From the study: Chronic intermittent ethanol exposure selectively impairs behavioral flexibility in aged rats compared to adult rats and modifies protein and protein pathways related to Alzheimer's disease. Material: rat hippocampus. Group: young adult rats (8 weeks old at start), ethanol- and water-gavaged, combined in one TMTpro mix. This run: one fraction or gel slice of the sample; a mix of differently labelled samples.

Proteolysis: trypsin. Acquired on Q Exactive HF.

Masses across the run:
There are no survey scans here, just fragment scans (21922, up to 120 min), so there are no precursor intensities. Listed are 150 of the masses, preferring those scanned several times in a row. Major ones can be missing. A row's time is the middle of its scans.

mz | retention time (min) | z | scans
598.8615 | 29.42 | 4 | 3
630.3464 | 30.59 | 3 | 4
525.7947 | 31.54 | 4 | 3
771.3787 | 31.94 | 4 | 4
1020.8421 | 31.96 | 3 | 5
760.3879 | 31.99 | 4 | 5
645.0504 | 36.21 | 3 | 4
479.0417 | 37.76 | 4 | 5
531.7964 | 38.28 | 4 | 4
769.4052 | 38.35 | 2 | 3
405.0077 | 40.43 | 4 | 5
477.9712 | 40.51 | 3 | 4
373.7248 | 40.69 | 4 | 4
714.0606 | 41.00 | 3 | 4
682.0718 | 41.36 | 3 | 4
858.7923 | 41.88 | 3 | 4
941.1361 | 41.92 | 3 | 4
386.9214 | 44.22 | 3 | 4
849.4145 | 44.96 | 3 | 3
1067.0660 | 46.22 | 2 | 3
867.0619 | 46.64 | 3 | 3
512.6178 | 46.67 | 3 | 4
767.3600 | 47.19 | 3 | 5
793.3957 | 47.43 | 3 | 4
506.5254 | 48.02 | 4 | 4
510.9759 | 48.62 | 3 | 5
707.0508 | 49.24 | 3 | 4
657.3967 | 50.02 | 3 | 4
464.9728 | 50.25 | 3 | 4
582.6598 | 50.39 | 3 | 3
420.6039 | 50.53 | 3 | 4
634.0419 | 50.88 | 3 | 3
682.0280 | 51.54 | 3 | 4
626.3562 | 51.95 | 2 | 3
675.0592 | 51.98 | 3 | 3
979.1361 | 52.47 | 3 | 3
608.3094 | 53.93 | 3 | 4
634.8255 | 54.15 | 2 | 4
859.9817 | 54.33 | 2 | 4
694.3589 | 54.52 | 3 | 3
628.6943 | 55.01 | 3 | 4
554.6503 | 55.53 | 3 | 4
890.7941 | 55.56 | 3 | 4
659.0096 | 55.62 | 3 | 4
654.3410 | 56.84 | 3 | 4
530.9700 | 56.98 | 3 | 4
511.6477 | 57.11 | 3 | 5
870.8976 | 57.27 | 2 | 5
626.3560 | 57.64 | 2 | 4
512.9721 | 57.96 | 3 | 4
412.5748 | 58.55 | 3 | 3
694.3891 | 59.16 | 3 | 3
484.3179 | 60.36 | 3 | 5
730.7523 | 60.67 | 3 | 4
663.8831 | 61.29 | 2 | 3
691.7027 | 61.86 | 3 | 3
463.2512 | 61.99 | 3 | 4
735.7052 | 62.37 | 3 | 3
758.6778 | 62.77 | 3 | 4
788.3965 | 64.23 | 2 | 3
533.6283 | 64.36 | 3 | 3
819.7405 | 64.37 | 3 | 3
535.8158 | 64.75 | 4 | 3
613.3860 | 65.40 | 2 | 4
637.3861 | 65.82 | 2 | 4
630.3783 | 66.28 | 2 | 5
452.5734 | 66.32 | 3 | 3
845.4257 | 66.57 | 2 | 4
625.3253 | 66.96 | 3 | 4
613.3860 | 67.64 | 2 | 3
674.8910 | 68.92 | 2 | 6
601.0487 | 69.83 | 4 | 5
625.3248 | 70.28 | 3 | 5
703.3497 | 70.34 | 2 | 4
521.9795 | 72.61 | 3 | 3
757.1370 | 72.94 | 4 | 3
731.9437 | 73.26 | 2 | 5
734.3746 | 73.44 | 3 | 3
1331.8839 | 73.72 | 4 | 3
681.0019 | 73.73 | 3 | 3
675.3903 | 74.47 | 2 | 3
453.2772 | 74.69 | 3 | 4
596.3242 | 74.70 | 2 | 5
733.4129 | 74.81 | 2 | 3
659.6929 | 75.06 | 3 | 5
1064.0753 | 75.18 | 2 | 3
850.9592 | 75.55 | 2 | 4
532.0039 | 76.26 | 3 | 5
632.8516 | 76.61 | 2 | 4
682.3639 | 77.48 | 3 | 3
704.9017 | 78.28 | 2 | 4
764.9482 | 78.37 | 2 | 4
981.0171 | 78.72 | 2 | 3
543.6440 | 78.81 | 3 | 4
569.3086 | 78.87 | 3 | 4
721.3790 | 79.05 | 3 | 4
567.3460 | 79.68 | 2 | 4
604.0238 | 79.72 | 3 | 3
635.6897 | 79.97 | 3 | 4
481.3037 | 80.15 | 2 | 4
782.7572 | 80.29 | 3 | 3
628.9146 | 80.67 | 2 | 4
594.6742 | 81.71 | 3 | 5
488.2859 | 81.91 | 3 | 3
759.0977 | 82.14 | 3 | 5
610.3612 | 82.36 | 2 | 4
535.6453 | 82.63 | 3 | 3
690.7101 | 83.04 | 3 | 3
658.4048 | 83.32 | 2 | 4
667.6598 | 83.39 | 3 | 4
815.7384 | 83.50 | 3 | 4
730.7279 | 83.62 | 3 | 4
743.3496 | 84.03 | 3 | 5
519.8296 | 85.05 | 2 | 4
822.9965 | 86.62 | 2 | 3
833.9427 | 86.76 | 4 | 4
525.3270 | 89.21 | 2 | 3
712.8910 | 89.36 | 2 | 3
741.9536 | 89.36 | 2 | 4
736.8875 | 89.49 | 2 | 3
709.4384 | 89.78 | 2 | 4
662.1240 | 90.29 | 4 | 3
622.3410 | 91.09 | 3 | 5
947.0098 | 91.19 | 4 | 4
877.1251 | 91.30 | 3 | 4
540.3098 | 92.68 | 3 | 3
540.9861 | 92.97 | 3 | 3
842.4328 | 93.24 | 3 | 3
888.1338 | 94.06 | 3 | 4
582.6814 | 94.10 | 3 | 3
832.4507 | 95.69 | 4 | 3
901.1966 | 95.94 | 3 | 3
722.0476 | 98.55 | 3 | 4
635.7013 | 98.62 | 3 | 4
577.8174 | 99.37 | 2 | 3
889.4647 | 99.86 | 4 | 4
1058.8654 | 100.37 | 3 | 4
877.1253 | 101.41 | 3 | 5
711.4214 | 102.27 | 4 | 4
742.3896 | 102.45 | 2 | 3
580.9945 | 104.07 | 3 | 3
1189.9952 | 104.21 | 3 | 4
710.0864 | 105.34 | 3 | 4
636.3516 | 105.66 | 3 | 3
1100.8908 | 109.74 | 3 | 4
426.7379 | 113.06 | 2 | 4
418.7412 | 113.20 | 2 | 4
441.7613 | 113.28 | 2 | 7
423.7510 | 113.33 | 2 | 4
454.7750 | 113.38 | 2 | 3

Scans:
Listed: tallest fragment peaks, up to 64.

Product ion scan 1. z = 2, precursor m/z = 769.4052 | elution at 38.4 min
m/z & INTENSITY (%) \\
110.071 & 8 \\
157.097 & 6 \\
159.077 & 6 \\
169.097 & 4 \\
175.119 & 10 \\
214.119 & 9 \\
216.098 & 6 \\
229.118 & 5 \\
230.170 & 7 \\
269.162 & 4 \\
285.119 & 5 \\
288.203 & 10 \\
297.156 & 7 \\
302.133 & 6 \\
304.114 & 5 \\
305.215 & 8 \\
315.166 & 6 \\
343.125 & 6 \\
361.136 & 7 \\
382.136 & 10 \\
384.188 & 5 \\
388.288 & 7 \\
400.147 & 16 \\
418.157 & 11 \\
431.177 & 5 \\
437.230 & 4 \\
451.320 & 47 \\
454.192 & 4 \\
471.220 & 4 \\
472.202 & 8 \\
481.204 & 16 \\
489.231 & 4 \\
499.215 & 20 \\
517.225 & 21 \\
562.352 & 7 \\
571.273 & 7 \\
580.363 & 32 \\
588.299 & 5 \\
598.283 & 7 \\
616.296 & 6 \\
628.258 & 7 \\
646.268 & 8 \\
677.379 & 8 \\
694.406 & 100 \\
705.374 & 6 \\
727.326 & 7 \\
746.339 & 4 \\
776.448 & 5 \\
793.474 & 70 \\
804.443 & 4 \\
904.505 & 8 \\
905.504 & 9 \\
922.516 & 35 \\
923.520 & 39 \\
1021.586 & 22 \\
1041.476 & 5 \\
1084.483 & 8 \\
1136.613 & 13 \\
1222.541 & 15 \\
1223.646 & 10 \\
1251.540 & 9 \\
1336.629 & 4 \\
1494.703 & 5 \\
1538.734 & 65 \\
Best match: VGGTSDVEVNEK(+304.21) (0.99)
Protein: 60 kDa heat shock protein, mitochondrial (Hspd1, P63039)
Assigned peaks: b2 = 157.097; GT internal = 159.077; b3 = 214.119; GGT internal = 216.098; VE internal = 229.118; b4-H2O = 297.156; SDV internal = 302.133; TSD internal = 304.114; whole tag = 305.215; b4 = 315.166; GTSD internal = 361.136; b5-H2O = 384.188; SDVE internal = 431.177; y1 = 451.320; EVNE internal = 472.202; a6 = 489.231; b6-H2O = 499.215; b6 = 517.225; y2-H2O = 562.352; y2 = 580.363; a7 = 588.299; b7-H2O = 598.283; b7 = 616.296; y3-NH3 = 677.379; y3 = 694.406; b8-H2O = 727.326; y4-NH3 = 776.448; y4 = 793.474; y5-H2O = 904.505; y5-H2O 13C = 905.504; y5 = 922.516; y5 13C = 923.520; y6 = 1021.586; y7 = 1136.613; y8 = 1223.646

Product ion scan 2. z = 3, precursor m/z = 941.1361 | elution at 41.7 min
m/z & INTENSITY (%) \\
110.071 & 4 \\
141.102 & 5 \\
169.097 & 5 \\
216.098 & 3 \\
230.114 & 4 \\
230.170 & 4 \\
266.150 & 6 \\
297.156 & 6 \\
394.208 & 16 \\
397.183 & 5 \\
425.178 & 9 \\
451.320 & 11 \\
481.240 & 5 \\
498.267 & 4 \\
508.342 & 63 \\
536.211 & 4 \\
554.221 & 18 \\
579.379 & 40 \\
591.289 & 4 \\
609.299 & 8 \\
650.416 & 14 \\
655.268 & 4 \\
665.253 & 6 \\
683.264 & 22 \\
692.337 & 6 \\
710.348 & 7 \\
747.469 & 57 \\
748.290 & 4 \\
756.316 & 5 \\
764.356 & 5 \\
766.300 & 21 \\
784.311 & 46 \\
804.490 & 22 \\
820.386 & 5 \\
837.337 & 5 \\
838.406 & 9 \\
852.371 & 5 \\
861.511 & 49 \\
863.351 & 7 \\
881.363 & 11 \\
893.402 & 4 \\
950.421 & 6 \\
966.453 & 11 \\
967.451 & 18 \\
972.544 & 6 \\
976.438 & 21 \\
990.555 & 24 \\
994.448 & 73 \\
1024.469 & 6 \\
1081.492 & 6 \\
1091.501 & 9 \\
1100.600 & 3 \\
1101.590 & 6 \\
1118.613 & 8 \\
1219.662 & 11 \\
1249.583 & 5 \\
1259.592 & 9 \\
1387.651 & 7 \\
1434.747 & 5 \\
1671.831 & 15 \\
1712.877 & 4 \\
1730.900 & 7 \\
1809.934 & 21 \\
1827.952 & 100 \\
Best match: TEGHEETPLPPAQSQTQEGGPAAGK(+304.21) (0.99)
Protein: Microtubule-associated protein 6 (Map6, Q63560)
Assigned peaks: immonium H = 110.071; PA-CO internal = 141.102; PA internal = 169.097; QS internal = 216.098; QT internal = 230.114; PPA internal = 266.150; PAQ internal = 297.156; PPAQ internal = 394.208; a4 = 397.183; b4 = 425.178; y1 = 451.320; PPAQS internal = 481.240; y2 = 508.342; b5-H2O = 536.211; b5 = 554.221; y3 = 579.379; PPAQSQ internal = 609.299; y4 = 650.416; a6 = 655.268; b6-H2O = 665.253; b6 = 683.264; y5 = 747.469; a7 = 756.316; b7-H2O = 766.300; b7 = 784.311; y6 = 804.490; y7 = 861.511; b8-H2O = 863.351; b8 = 881.363; a9 = 966.453; y8-H2O = 972.544; b9-H2O = 976.438; y8 = 990.555; b9 = 994.448; b10 = 1091.501; y9-H2O = 1100.600; y9-NH3 = 1101.590; y9 = 1118.613; y10 = 1219.662; b12 = 1259.592; b13 = 1387.651; y12 = 1434.747; y15-H2O = 1712.877; y15 = 1730.900; y16-H2O = 1809.934; y16 = 1827.952

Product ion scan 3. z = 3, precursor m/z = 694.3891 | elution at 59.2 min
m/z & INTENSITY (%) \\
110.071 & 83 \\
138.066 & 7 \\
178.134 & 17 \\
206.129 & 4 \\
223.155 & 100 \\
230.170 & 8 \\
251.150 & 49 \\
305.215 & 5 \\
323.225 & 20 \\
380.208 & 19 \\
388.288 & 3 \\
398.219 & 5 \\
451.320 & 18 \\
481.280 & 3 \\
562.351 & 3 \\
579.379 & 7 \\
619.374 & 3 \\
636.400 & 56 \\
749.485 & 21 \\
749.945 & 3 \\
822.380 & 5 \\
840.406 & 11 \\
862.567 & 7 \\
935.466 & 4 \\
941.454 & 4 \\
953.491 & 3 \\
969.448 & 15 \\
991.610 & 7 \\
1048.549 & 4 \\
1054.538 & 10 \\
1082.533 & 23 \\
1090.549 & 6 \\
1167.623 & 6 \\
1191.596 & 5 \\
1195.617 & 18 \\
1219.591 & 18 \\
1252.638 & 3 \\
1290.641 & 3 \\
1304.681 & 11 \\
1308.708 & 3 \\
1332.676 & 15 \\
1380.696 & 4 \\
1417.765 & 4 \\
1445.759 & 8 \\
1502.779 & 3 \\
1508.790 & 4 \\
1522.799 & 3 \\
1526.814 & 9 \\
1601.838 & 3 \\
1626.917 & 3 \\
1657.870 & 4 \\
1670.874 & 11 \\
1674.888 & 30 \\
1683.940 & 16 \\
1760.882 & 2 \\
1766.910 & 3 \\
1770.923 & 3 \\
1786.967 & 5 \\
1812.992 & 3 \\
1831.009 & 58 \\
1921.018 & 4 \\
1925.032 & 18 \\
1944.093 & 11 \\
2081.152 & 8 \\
Best match: (+304.21)-HIFGESDELIGQK(+304.21) (0.99)
Protein: Triosephosphate isomerase (Tpi1, P48500)
Assigned peaks: immonium H = 110.071; whole tag = 305.215; y1 = 451.320; y2-NH3 = 562.351; y2 = 579.379; y3-NH3 = 619.374; y3 = 636.400; y4 = 749.485; y5 = 862.567; y6 = 991.610; b7 = 1090.549; a8 = 1191.596; b8 = 1219.591; a9 = 1304.681; b9 = 1332.676; a10 = 1417.765; b10 = 1445.759; b11 = 1502.779; y11-H2O = 1508.790; y11 = 1526.814; p = 2081.152

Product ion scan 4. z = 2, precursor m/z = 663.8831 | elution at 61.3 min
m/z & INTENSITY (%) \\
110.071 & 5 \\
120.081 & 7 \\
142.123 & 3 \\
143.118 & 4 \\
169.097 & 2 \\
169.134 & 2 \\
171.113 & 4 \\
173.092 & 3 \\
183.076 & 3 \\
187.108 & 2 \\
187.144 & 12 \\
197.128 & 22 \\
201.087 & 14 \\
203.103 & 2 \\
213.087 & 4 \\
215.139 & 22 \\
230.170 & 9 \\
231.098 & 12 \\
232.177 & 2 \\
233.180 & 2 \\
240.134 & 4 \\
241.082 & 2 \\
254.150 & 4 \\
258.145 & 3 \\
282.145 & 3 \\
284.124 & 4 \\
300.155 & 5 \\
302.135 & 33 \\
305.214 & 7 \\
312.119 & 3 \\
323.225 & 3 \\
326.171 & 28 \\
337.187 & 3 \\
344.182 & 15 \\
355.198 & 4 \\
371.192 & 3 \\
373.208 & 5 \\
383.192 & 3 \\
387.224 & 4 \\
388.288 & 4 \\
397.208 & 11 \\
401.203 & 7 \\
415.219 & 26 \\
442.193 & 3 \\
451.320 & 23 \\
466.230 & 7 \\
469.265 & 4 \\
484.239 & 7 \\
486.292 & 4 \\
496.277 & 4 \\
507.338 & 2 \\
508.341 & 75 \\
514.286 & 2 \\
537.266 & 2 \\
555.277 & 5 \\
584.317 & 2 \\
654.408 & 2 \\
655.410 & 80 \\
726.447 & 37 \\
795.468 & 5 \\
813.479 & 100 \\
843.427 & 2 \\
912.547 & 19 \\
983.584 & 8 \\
Best match: LTEAVSAFGK(+304.21) (0.99)
Protein: Protein bassoon (Bsn, O88778)
Assigned peaks: immonium F = 120.081; AV-CO internal = 143.118; VS-H2O internal = 169.097; AV internal = 171.113; EA-CO internal = 173.092; EA-H2O internal = 183.076; VS internal = 187.108; a2 = 187.144; b2-H2O = 197.128; EA internal = 201.087; TE-CO internal = 203.103; TE-H2O internal = 213.087; b2 = 215.139; TE internal = 231.098; AVS-H2O internal = 240.134; AVS internal = 258.145; EAV-H2O internal = 282.145; TEA-H2O internal = 284.124; EAV internal = 300.155; TEA internal = 302.135; whole tag = 305.214; b3-H2O = 326.171; b3 = 344.182; a4 = 387.224; b4-H2O = 397.208; TEAV internal = 401.203; b4 = 415.219; y1 = 451.320; a5 = 486.292; b5-H2O = 496.277; y2 = 508.341; b5 = 514.286; y3 = 655.410; y4 = 726.447; y5-H2O = 795.468; y5 = 813.479; y6 = 912.547; y7 = 983.584

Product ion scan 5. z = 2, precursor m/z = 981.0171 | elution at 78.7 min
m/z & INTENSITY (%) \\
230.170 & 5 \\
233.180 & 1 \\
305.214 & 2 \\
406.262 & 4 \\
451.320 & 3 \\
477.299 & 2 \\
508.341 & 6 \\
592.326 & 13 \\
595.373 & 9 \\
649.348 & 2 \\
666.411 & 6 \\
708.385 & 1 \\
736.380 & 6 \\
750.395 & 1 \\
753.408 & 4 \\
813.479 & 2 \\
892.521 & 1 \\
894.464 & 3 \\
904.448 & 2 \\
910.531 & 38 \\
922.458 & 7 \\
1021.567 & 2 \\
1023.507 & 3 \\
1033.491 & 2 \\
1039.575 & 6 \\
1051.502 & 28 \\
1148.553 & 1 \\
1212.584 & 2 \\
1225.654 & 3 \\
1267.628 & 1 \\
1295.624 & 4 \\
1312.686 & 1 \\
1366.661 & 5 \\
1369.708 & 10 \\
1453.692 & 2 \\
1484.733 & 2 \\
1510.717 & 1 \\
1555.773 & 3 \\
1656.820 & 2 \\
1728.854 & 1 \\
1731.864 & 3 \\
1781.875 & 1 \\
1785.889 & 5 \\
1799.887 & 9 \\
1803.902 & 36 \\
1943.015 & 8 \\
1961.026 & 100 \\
Best match: (+304.21)-TADGSWEPFASGK(+304.21) (0.99)
Protein: Transthyretin (Ttr, P02767)
Assigned peaks: whole tag = 305.214; b1 = 406.262; y1 = 451.320; b2 = 477.299; y2 = 508.341; b3 = 592.326; y3 = 595.373; b4 = 649.348; y4 = 666.411; a5 = 708.385; b5 = 736.380; y5 = 813.479; y6-H2O = 892.521; a6 = 894.464; b6-H2O = 904.448; y6 = 910.531; b6 = 922.458; y7-H2O = 1021.567; a7 = 1023.507; b7-H2O = 1033.491; y7 = 1039.575; b7 = 1051.502; b8 = 1148.553; y8 = 1225.654; a9 = 1267.628; b9 = 1295.624; y9 = 1312.686; b10 = 1366.661; y10 = 1369.708; b11 = 1453.692; y11 = 1484.733; b12 = 1510.717; y12 = 1555.773; p = 1961.026

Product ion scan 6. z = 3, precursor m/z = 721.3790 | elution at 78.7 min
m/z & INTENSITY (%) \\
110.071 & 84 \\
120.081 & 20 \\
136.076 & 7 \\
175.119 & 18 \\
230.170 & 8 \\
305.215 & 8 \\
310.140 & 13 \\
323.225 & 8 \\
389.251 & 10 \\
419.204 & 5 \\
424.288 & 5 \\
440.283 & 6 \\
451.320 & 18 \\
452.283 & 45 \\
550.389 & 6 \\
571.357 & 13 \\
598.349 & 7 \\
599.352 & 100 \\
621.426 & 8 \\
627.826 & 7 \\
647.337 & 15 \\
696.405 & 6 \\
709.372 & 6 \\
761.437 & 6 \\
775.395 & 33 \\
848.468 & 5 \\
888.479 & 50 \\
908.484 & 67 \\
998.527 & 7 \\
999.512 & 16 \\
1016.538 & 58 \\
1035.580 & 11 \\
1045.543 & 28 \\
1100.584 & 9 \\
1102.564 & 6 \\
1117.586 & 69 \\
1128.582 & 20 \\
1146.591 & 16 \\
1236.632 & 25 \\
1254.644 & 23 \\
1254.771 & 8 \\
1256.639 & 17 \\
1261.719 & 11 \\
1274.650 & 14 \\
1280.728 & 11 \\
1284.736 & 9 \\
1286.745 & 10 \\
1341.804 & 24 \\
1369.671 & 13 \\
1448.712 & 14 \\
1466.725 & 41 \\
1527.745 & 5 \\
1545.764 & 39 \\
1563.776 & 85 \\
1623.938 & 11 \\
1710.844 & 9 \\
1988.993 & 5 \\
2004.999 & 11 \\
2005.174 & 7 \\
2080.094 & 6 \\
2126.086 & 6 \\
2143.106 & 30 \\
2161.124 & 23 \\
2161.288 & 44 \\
Best match: (+304.21)-FFPPDHTQLQEELTR (0.99)
Protein: FERM, ARHGEF and pleckstrin domain-containing protein 1 (Farp1, F1LYQ8)
Assigned peaks: immonium H = 110.071; immonium F = 120.081; y1 = 175.119; whole tag = 305.215; PPD internal = 310.140; y3 = 389.251; a1 = 424.288; b1 = 452.283; a2 = 571.357; b2 = 599.352; y10^2 = 627.826; y5 = 647.337; b3 = 696.405; y6 = 775.395; y7 = 888.479; b5 = 908.484; y8-H2O = 998.527; y8-NH3 = 999.512; y8 = 1016.538; b6 = 1045.543; y9 = 1117.586; b7-H2O = 1128.582; b7 = 1146.591; y10-H2O = 1236.632; y10 = 1254.644; b8-H2O = 1256.639; b8 = 1274.650; y11 = 1369.671; y12-H2O = 1448.712; y12 = 1466.725; y13-H2O = 1545.764; y13 = 1563.776; y14 = 1710.844

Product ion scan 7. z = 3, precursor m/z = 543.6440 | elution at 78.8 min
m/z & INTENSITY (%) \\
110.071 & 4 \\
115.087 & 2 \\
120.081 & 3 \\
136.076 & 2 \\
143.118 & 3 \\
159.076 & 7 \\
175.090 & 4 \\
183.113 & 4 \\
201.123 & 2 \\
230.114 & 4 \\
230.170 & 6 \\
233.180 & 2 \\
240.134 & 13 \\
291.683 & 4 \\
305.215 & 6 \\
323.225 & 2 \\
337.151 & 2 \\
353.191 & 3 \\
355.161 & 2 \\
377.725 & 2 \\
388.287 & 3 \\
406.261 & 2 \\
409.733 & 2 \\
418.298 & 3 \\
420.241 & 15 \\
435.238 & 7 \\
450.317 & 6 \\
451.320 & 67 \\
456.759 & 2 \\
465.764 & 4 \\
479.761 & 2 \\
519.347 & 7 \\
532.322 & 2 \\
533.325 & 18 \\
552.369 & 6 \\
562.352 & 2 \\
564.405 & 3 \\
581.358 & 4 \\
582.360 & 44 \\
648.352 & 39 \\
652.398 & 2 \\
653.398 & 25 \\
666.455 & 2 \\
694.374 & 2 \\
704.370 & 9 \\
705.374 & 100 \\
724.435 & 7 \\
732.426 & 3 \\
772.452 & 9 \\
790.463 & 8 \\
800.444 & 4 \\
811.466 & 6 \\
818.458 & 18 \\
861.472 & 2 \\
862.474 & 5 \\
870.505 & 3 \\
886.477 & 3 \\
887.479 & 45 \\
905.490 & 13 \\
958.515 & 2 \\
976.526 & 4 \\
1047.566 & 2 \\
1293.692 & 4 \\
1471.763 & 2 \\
Best match: (+304.21)-DIDGLSAAMK(+304.21) (0.99)
Protein: Mitochondrial potassium channel (Ccdc51, Q5PPN7)
Assigned peaks: SA internal = 159.076; LS-H2O internal = 183.113; LS internal = 201.123; SAA internal = 230.114; y2^2 = 291.683; whole tag = 305.215; b1 = 420.241; y1 = 451.320; b2 = 533.325; y2 = 582.360; b3 = 648.352; y3 = 653.398; b4 = 705.374; y4 = 724.435; a5 = 790.463; b5-H2O = 800.444; y5 = 811.466; b5 = 818.458; b6-H2O = 887.479; b6 = 905.490; b7-H2O = 958.515; b7 = 976.526; b8 = 1047.566

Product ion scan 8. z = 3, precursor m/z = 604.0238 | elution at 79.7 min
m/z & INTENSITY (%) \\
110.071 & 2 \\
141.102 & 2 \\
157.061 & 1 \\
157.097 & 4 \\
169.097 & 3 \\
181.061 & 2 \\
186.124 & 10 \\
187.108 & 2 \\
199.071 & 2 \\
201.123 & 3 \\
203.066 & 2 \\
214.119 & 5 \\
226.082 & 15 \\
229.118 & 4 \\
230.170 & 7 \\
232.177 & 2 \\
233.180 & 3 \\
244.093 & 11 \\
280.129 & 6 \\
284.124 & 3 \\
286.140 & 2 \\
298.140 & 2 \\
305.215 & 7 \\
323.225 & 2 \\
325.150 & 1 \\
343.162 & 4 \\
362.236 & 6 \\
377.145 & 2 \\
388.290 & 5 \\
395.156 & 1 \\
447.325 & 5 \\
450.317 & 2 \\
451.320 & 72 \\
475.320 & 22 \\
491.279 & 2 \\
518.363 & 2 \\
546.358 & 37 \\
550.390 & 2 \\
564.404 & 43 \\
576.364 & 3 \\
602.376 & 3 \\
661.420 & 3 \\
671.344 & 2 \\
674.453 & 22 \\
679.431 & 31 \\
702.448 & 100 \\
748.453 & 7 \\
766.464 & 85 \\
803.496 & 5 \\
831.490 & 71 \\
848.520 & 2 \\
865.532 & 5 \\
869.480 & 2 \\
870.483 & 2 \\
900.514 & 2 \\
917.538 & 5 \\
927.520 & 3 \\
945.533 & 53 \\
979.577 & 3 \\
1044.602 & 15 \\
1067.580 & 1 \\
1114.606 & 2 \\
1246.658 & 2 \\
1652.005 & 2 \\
Best match: (+304.21)-GLAGVENVSDLK(+304.21) (0.99)
Protein: Glycogen phosphorylase, muscle form (Pygm, P09812)
Assigned peaks: GV internal = 157.097; VS-H2O internal = 169.097; NV-CO internal = 186.124; VS internal = 187.108; VE-CO internal = 201.123; SD internal = 203.066; NV internal = 214.119; EN-H2O internal = 226.082; VE internal = 229.118; EN internal = 244.093; GVE internal = 286.140; whole tag = 305.215; VEN-H2O internal = 325.150; VEN internal = 343.162; b1 = 362.236; a2 = 447.325; y1 = 451.320; b2 = 475.320; a3 = 518.363; b3 = 546.358; y2 = 564.404; y3-H2O = 661.420; a5 = 674.453; y3 = 679.431; b5 = 702.448; y4-H2O = 748.453; y4 = 766.464; a6 = 803.496; b6 = 831.490; y5 = 865.532; a7 = 917.538; b7-H2O = 927.520; b7 = 945.533; y6 = 979.577; b8 = 1044.602; b9-NH3 = 1114.606; b10 = 1246.658

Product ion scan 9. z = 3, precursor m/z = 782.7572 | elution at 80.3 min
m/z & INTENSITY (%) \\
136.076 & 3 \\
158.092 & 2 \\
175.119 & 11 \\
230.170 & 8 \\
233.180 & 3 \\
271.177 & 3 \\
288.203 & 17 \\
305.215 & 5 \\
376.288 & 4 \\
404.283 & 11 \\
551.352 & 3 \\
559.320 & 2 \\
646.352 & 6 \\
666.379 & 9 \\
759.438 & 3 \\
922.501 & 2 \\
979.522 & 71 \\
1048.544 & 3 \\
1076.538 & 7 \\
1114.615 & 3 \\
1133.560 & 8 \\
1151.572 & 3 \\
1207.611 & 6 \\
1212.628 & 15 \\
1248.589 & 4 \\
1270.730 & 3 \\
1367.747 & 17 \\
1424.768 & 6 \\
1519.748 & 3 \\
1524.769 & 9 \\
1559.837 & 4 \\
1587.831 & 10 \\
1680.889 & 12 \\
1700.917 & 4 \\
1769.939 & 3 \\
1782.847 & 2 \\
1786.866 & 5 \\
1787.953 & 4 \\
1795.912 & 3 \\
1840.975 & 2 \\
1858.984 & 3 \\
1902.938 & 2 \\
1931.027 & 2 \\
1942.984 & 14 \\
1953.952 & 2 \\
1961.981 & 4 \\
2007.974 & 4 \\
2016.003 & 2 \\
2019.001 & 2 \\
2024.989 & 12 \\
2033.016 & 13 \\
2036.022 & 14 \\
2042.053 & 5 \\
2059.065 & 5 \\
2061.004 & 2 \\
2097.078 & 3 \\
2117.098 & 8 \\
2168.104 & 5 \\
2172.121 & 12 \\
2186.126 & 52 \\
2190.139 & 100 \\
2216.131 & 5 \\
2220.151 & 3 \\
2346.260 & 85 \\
Best match: (+304.21)-VFDK(+304.21)DGN(-17.03)GYISAAELR (0.90)
Protein: Calmodulin-1 (Calm1, P0DP29)
Assigned peaks: immonium Y = 136.076; y1-NH3 = 158.092; y1 = 175.119; y2-NH3 = 271.177; y2 = 288.203; whole tag = 305.215; a1 = 376.288; b1 = 404.283; b2 = 551.352; y5 = 559.320; y6 = 646.352; b3 = 666.379; y7 = 759.438; y8 = 922.501; y9 = 979.522; y10 = 1076.538; y11 = 1133.560; y12 = 1248.589; b6 = 1270.730; b7 = 1367.747; b8 = 1424.768; a9 = 1559.837; b9 = 1587.831; y13 = 1680.889; b10 = 1700.917; b11-H2O = 1769.939; b11 = 1787.953; y14 = 1795.912; b12-H2O = 1840.975; b12 = 1858.984; y15 = 1942.984; b14-NH3 = 2042.053; b14 = 2059.065; p = 2346.260

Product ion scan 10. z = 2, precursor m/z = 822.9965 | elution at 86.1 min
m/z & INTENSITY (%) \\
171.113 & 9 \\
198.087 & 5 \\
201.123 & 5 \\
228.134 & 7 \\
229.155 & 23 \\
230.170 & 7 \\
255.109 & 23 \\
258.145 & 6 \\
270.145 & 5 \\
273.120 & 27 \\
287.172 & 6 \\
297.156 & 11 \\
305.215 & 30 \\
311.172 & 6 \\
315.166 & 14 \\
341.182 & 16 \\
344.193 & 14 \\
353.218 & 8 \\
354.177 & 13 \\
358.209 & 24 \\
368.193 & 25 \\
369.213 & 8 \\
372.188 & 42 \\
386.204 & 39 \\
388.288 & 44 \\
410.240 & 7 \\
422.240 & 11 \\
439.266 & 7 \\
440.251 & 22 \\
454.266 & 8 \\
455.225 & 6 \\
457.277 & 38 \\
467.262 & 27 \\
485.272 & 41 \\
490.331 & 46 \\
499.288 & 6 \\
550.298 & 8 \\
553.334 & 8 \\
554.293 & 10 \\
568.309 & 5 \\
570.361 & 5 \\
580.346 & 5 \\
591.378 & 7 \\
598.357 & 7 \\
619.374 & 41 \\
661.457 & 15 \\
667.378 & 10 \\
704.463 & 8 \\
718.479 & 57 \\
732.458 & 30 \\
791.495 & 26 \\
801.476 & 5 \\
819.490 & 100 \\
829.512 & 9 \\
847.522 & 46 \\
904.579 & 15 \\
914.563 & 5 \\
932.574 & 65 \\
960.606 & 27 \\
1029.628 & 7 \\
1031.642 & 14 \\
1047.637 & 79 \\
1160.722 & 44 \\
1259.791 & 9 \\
Best match: LGGSAVISLEGK(+304.21)PL (0.99)
Protein: Cofilin-1 (Cfl1, P45592)
Assigned peaks: b2 = 171.113; b3 = 228.134; y2 = 229.155; SAV internal = 258.145; GGSA internal = 273.120; a4 = 287.172; b4-H2O = 297.156; whole tag = 305.215; b4 = 315.166; a5 = 358.209; b5-H2O = 368.193; b5 = 386.204; a6 = 457.277; b6-H2O = 467.262; b6 = 485.272; a7 = 570.361; b7-H2O = 580.346; b7 = 598.357; EGK(+304.21) internal = 619.374; y3 = 661.457; b8-H2O = 667.378; y4 = 718.479; LEGK(+304.21) internal = 732.458; y5-H2O = 829.512; y5 = 847.522; y6 = 960.606; y7-H2O = 1029.628; y7 = 1047.637; y8 = 1160.722; y9 = 1259.791

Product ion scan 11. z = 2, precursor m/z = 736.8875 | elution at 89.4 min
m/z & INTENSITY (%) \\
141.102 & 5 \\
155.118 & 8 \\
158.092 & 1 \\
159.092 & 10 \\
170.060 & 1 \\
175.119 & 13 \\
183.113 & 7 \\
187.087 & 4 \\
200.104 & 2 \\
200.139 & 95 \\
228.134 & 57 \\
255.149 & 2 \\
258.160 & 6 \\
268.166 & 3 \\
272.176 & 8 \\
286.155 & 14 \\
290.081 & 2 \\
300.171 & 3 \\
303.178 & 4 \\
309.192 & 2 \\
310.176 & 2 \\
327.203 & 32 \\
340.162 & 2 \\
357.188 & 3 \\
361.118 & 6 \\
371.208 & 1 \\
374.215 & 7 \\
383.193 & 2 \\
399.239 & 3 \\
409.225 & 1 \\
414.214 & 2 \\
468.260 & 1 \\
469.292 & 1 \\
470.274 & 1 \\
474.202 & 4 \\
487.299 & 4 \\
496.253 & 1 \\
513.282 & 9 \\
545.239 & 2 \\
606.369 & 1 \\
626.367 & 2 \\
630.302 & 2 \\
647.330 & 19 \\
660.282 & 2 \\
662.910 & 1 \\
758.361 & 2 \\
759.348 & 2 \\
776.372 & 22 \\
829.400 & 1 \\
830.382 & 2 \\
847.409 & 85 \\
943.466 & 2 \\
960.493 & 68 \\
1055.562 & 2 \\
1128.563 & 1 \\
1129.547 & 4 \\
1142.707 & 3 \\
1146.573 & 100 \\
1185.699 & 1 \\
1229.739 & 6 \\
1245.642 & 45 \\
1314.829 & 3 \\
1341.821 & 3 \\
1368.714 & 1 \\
Best match: NIVWIAEC(+57.02)IAQR (0.99)
Protein: V-type proton ATPase subunit (Atp6v0d1, Q5M7T6)
Assigned peaks: y1-NH3 = 158.092; immonium W = 159.092; y1 = 175.119; AQ internal = 200.104; a2 = 200.139; b2 = 228.134; WI-CO internal = 272.176; y2-NH3 = 286.155; EC(+57.02) internal = 290.081; WI internal = 300.171; y2 = 303.178; b3-H2O = 309.192; b3-NH3 = 310.176; b3 = 327.203; y3-NH3 = 357.188; AEC(+57.02) internal = 361.118; WIA internal = 371.208; y3 = 374.215; IVW internal = 399.239; y4-H2O = 469.292; y4-NH3 = 470.274; IAEC(+57.02) internal = 474.202; y4 = 487.299; b4-NH3 = 496.253; b4 = 513.282; b5 = 626.367; y5-NH3 = 630.302; y5 = 647.330; y6-H2O = 758.361; y6-NH3 = 759.348; y6 = 776.372; y7-H2O = 829.400; y7-NH3 = 830.382; y7 = 847.409; y8-NH3 = 943.466; y8 = 960.493; y9-H2O = 1128.563; y9-NH3 = 1129.547; y9 = 1146.573; y10 = 1245.642

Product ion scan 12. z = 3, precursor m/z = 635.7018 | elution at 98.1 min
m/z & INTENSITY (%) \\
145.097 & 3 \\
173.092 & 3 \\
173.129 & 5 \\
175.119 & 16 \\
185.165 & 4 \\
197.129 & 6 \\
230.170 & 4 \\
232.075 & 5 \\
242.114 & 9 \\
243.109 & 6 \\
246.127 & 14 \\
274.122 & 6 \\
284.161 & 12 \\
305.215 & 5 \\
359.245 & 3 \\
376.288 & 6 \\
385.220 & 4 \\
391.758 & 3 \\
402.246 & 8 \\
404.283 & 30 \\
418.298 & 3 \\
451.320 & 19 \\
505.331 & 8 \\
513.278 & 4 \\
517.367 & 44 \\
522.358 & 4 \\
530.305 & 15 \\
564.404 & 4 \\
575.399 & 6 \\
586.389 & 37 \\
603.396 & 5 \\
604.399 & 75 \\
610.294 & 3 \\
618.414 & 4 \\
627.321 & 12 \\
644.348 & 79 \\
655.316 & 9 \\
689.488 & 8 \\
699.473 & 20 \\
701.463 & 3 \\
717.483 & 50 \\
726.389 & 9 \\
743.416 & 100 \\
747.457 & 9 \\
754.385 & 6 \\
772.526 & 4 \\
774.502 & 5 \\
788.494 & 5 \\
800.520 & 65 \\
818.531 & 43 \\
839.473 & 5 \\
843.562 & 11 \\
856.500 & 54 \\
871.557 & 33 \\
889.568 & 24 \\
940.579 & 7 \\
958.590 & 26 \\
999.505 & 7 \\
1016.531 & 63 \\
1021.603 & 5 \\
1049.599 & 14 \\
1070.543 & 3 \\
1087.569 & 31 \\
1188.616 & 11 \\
Best match: (+304.21)-VISLTAC(+57.02)LVNQNLR (0.99)
Protein: Thy-1 membrane glycoprotein (Thy1, P01830)
Assigned peaks: TA-CO internal = 145.097; TA internal = 173.092; y1 = 175.119; AC(+57.02) internal = 232.075; NQ internal = 243.109; C(+57.02)L-CO internal = 246.127; C(+57.02)L internal = 274.122; whole tag = 305.215; a1 = 376.288; y3-NH3 = 385.220; y3 = 402.246; b1 = 404.283; y4-NH3 = 513.278; b2 = 517.367; y4 = 530.305; b3-H2O = 586.389; b3 = 604.399; y5-NH3 = 627.321; y5 = 644.348; a4 = 689.488; b4-H2O = 699.473; b4 = 717.483; y6-NH3 = 726.389; y6 = 743.416; b5-H2O = 800.520; b5 = 818.531; y7-NH3 = 839.473; y7 = 856.500; b6-H2O = 871.557; b6 = 889.568; y8-NH3 = 999.505; y8 = 1016.531; a7 = 1021.603; b7 = 1049.599; y9-NH3 = 1070.543; y9 = 1087.569; y10 = 1188.616

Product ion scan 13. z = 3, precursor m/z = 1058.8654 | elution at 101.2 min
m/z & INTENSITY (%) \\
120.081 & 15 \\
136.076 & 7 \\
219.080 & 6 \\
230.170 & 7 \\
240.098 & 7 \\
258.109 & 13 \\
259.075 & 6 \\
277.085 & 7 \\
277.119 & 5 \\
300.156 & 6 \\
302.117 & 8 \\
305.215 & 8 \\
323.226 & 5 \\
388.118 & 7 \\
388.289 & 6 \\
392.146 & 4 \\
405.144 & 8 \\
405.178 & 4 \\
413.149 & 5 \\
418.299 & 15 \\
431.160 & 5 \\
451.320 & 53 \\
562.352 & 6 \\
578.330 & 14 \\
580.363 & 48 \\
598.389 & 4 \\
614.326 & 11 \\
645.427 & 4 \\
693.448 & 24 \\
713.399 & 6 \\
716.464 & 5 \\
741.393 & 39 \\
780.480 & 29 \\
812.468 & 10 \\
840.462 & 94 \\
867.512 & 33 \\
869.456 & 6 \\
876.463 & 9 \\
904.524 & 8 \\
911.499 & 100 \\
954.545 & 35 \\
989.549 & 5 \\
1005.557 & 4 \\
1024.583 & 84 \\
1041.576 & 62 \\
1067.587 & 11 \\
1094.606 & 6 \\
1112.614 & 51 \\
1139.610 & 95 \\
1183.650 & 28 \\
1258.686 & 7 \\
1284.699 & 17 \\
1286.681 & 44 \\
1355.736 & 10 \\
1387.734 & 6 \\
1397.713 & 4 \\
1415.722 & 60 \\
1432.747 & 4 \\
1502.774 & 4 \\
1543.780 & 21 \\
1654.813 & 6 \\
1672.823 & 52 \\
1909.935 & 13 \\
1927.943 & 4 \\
Best match: (+304.21)-LC(+57.02)YVALDFEQEM(+15.99)ATAASSSSLEK(+304.21) (0.99)
Protein: Actin, cytoplasmic 2 (Actg1, P63259) (or a close relative)
Assigned peaks: immonium F = 120.081; immonium Y = 136.076; M(+15.99)A internal = 219.080; EQ-H2O internal = 240.098; EQ internal = 258.109; EM(+15.99)-H2O internal = 259.075; EM(+15.99) internal = 277.085; FE internal = 277.119; ALD internal = 300.156; whole tag = 305.215; DFE internal = 392.146; QEM(+15.99) internal = 405.144; FEQ internal = 405.178; b1 = 418.299; y1 = 451.320; y2-H2O = 562.352; b2 = 578.330; y2 = 580.363; y3 = 693.448; a3 = 713.399; b3 = 741.393; y4 = 780.480; a4 = 812.468; b4 = 840.462; y5 = 867.512; b5 = 911.499; y6 = 954.545; b6 = 1024.583; y7 = 1041.576; y8-H2O = 1094.606; y8 = 1112.614; b7 = 1139.610; y9 = 1183.650; a8 = 1258.686; y10 = 1284.699; b8 = 1286.681; y11 = 1355.736; a9 = 1387.734; b9-H2O = 1397.713; b9 = 1415.722; y12 = 1502.774; b10 = 1543.780; b11-H2O = 1654.813; b11 = 1672.823; b14-CH4SO = 1927.943

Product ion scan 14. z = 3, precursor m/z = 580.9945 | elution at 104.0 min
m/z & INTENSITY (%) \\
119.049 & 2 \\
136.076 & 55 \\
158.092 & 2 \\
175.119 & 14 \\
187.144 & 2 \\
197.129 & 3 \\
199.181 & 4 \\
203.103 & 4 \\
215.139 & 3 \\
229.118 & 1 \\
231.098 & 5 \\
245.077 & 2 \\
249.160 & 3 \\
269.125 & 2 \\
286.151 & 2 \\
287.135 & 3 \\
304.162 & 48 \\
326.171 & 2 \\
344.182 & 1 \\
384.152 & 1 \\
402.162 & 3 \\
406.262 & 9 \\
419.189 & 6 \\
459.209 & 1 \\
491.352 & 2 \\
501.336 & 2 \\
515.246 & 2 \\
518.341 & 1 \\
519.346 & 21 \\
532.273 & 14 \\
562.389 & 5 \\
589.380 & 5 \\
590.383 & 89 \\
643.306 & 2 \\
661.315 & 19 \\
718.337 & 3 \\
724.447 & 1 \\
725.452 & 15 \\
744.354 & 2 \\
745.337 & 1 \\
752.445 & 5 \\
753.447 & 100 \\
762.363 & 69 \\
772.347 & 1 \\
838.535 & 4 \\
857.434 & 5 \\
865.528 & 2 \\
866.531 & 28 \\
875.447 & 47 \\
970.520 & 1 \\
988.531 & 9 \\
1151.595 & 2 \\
Best match: (+304.21)-TLAYIITELDER (0.99)
Protein: V-type proton ATPase subunit D (Atp6v1d, A0A8I6A161)
Assigned peaks: immonium Y = 136.076; y1-NH3 = 158.092; y1 = 175.119; IT-CO internal = 187.144; IT-H2O internal = 197.129; TE-CO internal = 203.103; IT internal = 215.139; LD internal = 229.118; TE internal = 231.098; DE internal = 245.077; y2-H2O = 286.151; y2-NH3 = 287.135; y2 = 304.162; ITE-H2O internal = 326.171; ITE internal = 344.182; y3-NH3 = 402.162; b1 = 406.262; y3 = 419.189; TELD internal = 459.209; a2 = 491.352; b2-H2O = 501.336; y4-NH3 = 515.246; b2 = 519.346; y4 = 532.273; a3 = 562.389; b3 = 590.383; y5-H2O = 643.306; y5 = 661.315; a4 = 725.452; y6-H2O = 744.354; y6-NH3 = 745.337; b4 = 753.447; y6 = 762.363; a5 = 838.535; y7-H2O = 857.434; b5 = 866.531; y7 = 875.447; y8-H2O = 970.520; y8 = 988.531; y9 = 1151.595

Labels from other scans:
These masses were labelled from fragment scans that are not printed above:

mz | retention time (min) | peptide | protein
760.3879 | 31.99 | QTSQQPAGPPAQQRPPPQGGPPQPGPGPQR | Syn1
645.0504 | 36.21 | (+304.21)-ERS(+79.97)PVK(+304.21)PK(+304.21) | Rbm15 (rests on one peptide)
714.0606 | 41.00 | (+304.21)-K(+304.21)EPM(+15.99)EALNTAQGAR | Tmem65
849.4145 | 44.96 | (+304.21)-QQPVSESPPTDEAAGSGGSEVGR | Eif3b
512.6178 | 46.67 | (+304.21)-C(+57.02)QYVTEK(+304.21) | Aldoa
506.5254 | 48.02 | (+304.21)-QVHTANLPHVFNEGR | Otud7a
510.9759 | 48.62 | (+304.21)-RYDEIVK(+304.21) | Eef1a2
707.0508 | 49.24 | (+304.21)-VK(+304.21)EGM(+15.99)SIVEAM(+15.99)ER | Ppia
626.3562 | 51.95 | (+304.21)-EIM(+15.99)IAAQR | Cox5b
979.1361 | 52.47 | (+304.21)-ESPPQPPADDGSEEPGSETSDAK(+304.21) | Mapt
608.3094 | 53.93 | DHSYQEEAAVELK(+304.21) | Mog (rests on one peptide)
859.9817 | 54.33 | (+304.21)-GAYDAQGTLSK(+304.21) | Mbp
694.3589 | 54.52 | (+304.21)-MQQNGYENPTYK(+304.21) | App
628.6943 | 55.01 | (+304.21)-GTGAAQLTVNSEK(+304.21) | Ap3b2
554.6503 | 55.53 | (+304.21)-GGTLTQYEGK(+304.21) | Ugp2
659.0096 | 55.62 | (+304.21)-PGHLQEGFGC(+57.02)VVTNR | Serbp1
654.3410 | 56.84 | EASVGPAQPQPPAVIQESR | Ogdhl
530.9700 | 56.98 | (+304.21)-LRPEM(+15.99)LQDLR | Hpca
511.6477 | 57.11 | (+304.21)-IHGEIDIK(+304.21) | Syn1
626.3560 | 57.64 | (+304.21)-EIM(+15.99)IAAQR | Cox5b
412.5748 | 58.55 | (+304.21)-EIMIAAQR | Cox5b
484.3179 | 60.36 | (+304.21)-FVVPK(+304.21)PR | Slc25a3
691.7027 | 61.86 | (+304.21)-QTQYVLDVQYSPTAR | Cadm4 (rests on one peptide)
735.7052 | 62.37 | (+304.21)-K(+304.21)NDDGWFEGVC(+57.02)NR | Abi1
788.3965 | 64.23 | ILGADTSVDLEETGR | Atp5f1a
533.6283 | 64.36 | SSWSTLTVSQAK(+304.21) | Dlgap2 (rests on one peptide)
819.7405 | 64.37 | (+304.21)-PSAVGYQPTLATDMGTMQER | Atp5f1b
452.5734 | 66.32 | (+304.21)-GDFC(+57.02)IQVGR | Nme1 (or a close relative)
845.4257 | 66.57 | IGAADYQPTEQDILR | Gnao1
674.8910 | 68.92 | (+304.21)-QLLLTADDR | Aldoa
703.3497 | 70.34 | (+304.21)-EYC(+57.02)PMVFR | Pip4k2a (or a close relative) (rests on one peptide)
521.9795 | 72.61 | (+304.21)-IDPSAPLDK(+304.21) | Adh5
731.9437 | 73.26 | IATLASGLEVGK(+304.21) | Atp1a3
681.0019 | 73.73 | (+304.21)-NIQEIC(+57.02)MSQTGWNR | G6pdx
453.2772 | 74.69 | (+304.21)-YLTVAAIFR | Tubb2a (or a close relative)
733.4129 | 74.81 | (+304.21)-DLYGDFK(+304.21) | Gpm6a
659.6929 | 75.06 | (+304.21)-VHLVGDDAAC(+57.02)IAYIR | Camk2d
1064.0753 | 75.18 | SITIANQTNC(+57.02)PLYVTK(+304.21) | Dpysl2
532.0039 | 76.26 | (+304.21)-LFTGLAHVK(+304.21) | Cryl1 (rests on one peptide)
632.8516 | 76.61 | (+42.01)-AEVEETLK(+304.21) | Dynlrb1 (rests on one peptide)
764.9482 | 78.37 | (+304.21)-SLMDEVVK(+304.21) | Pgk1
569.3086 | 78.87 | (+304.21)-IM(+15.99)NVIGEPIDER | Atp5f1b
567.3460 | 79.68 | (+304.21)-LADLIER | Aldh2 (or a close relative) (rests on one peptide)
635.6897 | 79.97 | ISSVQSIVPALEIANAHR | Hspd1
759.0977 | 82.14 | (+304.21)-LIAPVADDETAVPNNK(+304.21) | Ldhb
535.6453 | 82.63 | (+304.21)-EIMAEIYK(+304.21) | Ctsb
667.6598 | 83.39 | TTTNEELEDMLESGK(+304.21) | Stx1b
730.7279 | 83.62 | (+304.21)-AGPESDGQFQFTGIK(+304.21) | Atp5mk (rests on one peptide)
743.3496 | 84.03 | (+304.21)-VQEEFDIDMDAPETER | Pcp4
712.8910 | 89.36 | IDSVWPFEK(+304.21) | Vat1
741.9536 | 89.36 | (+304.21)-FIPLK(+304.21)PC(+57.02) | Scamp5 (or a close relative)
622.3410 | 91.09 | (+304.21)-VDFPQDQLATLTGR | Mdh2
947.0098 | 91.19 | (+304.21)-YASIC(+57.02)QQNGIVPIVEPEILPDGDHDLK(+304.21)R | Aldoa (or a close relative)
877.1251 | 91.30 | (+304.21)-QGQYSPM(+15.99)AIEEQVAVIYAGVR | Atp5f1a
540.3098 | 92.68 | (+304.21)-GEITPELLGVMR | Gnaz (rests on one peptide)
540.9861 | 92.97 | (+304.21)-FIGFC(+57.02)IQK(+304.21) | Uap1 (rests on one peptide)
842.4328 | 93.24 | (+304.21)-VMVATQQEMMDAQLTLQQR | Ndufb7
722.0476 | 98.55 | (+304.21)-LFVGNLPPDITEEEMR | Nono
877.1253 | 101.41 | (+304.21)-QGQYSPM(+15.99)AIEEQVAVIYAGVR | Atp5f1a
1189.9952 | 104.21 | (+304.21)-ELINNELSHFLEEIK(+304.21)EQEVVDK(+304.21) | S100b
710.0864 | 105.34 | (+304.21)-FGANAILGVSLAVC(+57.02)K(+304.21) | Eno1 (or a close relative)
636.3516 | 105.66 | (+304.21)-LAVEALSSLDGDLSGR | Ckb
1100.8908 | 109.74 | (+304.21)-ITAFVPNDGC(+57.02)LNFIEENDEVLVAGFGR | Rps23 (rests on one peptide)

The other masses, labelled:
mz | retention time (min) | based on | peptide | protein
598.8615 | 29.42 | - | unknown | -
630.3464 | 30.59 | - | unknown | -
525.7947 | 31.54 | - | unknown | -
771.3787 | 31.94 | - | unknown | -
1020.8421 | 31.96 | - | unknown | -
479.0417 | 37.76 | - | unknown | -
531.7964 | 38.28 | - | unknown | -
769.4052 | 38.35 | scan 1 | VGGTSDVEVNEK(+304.21) | Hspd1
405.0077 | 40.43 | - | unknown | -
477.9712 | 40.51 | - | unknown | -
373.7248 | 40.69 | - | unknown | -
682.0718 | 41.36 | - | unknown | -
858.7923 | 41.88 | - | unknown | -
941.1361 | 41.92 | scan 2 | TEGHEETPLPPAQSQTQEGGPAAGK(+304.21) | Map6
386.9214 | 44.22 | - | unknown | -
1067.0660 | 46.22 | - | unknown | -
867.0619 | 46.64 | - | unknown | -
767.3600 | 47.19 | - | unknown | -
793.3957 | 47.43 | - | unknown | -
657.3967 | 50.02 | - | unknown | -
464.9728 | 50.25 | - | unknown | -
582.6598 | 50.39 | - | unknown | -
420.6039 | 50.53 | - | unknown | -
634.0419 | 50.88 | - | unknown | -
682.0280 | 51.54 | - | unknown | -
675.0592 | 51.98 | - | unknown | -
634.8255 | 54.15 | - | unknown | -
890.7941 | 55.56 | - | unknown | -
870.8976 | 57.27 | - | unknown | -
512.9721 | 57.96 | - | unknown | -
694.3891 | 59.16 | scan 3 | (+304.21)-HIFGESDELIGQK(+304.21) | Tpi1
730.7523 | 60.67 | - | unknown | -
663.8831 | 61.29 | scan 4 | LTEAVSAFGK(+304.21) | Bsn
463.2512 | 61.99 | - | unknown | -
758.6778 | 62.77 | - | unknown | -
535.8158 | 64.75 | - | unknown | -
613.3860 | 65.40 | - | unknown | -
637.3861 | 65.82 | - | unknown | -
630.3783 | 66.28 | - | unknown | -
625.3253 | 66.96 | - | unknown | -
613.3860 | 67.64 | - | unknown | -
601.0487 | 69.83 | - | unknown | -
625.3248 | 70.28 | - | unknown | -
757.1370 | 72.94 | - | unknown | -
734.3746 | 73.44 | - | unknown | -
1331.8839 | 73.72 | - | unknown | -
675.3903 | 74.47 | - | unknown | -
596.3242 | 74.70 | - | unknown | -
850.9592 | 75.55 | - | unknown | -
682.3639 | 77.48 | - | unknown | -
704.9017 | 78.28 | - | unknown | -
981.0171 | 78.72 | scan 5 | (+304.21)-TADGSWEPFASGK(+304.21) | Ttr
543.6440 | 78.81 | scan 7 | (+304.21)-DIDGLSAAMK(+304.21) | Ccdc51
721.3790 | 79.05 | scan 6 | (+304.21)-FFPPDHTQLQEELTR | Farp1
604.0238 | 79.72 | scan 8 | (+304.21)-GLAGVENVSDLK(+304.21) | Pygm
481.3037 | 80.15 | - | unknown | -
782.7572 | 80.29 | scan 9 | (+304.21)-VFDK(+304.21)DGN(-17.03)GYISAAELR | Calm1
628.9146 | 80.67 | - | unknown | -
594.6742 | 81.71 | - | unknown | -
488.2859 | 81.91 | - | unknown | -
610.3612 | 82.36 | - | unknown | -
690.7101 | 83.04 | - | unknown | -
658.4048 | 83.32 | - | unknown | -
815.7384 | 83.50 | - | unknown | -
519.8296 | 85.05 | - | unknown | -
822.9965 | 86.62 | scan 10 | LGGSAVISLEGK(+304.21)PL | Cfl1
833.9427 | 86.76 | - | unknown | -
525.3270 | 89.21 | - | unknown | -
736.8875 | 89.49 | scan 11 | NIVWIAEC(+57.02)IAQR | Atp6v0d1
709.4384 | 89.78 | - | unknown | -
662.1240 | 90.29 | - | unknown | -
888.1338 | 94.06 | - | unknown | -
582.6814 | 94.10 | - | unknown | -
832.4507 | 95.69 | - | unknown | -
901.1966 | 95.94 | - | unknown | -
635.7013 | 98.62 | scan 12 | (+304.21)-VISLTAC(+57.02)LVNQNLR | Thy1
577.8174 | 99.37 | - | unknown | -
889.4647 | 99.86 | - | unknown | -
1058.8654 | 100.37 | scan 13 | (+304.21)-LC(+57.02)YVALDFEQEM(+15.99)ATAASSSSLEK(+304.21) | Actg1 (or a close relative)
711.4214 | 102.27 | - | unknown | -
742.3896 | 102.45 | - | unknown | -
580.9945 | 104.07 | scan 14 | (+304.21)-TLAYIITELDER | Atp6v1d
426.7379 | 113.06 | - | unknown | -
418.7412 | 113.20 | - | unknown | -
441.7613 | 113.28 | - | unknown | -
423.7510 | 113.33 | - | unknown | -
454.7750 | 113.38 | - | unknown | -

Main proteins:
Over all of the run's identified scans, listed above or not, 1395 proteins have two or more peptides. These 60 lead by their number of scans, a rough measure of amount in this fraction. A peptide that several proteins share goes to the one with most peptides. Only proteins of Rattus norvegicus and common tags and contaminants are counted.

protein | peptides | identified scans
Actin, cytoplasmic 2 (Actg1, P63259) (or a close relative) | 14 | 65
ATP synthase F(1) complex catalytic subunit beta, mitochondrial (Atp5f1b, P10719) | 14 | 58
Spectrin alpha chain, non-erythrocytic 1 (Sptan1, P16086) | 36 | 55
Tubulin alpha-1A chain (Tuba1a, P68370) (or a close relative) | 21 | 53
Microtubule-associated protein 2 (Map2, P15146) | 28 | 52
ATP synthase F(1) complex subunit alpha, mitochondrial (Atp5f1a, P15999) | 18 | 50
Myelin proteolipid protein (Plp1, P60203) | 9 | 48
Spectrin beta chain (Sptbn1, A6JQC5) | 29 | 44
Excitatory amino acid transporter 2 (Slc1a2, P31596) | 7 | 40
Sodium/potassium-transporting ATPase subunit alpha-3 (Atp1a3, P06687) | 23 | 39
Creatine kinase B-type (Ckb, P07335) | 8 | 37
Dihydropyrimidinase-related protein 2 (Dpysl2, A0A8I6ANE0) | 15 | 35
Tubulin beta-5 chain (Tubb5, P69897) | 19 | 33
Aconitate hydratase, mitochondrial (Aco2, Q9ER34) | 14 | 32
Synapsin-1 (Syn1, P09951) | 11 | 32
Phosphoglycerate kinase 1 (Pgk1, P16617) | 9 | 29
ADP/ATP translocase 1 (Slc25a4, Q05962) | 2 | 29
Cytoplasmic dynein 1 heavy chain 1 (Dync1h1, P38650) | 20 | 28
Heat shock protein HSP 90-alpha (Hsp90aa1, P82995) | 17 | 28
Malate dehydrogenase, mitochondrial (Mdh2, P04636) | 11 | 28
Heat shock cognate 71 kDa protein (Hspa8, P63018) | 14 | 27
Protein bassoon (Bsn, O88778) | 12 | 27
Myelin basic protein (Mbp, P02688) | 8 | 27
Dmx-like 2 (Dmxl2, A0A8I5ZMW1) | 21 | 26
Dynamin-1 (Dnm1, P21575) | 15 | 26
Glyceraldehyde-3-phosphate dehydrogenase (Gapdh, P04797) | 15 | 26
Fructose-bisphosphate aldolase A (Aldoa, P05065) | 9 | 26
Neurofilament medium polypeptide (Nefm, P12839) | 7 | 22
Cofilin-1 (Cfl1, P45592) | 11 | 21
Protein piccolo (Pclo, Q9JKS6) | 15 | 20
Clathrin heavy chain 1 (Cltc, P11442) | 15 | 20
Heat shock 70 kDa protein 4 (Hspa4, O88600) | 12 | 20
60 kDa heat shock protein, mitochondrial (Hspd1, P63039) | 10 | 20
Alpha-enolase (Eno1, P04764) | 8 | 20
Brain acid soluble protein 1 (Basp1, Q05175) | 10 | 19
Guanine nucleotide-binding protein G(o) subunit alpha (Gnao1, P59215) | 8 | 19
Sodium/potassium-transporting ATPase subunit beta-2 (Atp1b2, P13638) | 6 | 19
Gamma-enolase (Eno2, P07323) | 6 | 19
Ankyrin 2 (Ank2, A0A0G2KAS9) | 16 | 18
Vesicle-fusing ATPase (Nsf, Q9QUL6) | 15 | 18
Hexokinase-1 (Hk1, P05708) | 14 | 18
Pyruvate kinase PKM (Pkm, P11980) | 13 | 18
Neurofilament light polypeptide (Nefl, P19527) | 9 | 17
Microtubule-associated protein 6 (Map6, Q63560) | 9 | 17
Calcium/calmodulin-dependent protein kinase type II subunit beta (Camk2b, P08413) | 8 | 17
Microtubule-associated protein 1B (Map1b, P15205) | 13 | 16
Unconventional myosin-Va (Myo5a, Q9QYF3) | 13 | 16
14-3-3 protein epsilon (Ywhae, P62260) | 12 | 16
Synaptojanin-1 (Synj1, Q62910) | 11 | 16
Calcium-dependent secretion activator 1 (Cadps, Q62717) | 10 | 16
Microtubule-associated protein 1A (Map1a, P34926) | 10 | 16
Aspartate aminotransferase, mitochondrial (Got2, P00507) | 9 | 16
Syntaxin-1B (Stx1b, P61265) | 7 | 16
Spectrin beta chain, non-erythrocytic 2 (Sptbn2, Q9QWN8) | 14 | 15
Plectin (Plec, P30427) | 12 | 15
Calcium/calmodulin-dependent protein kinase type II subunit alpha (Camk2a, P11275) | 12 | 15
2',3'-cyclic-nucleotide 3'-phosphodiesterase (Cnp, P13233) | 9 | 15
AP-3 complex subunit beta (Ap3b2, A0ABK0LE23) | 8 | 15
L-lactate dehydrogenase B chain (Ldhb, P42123) | 7 | 15
Synaptophysin (Syp, P07825) | 4 | 15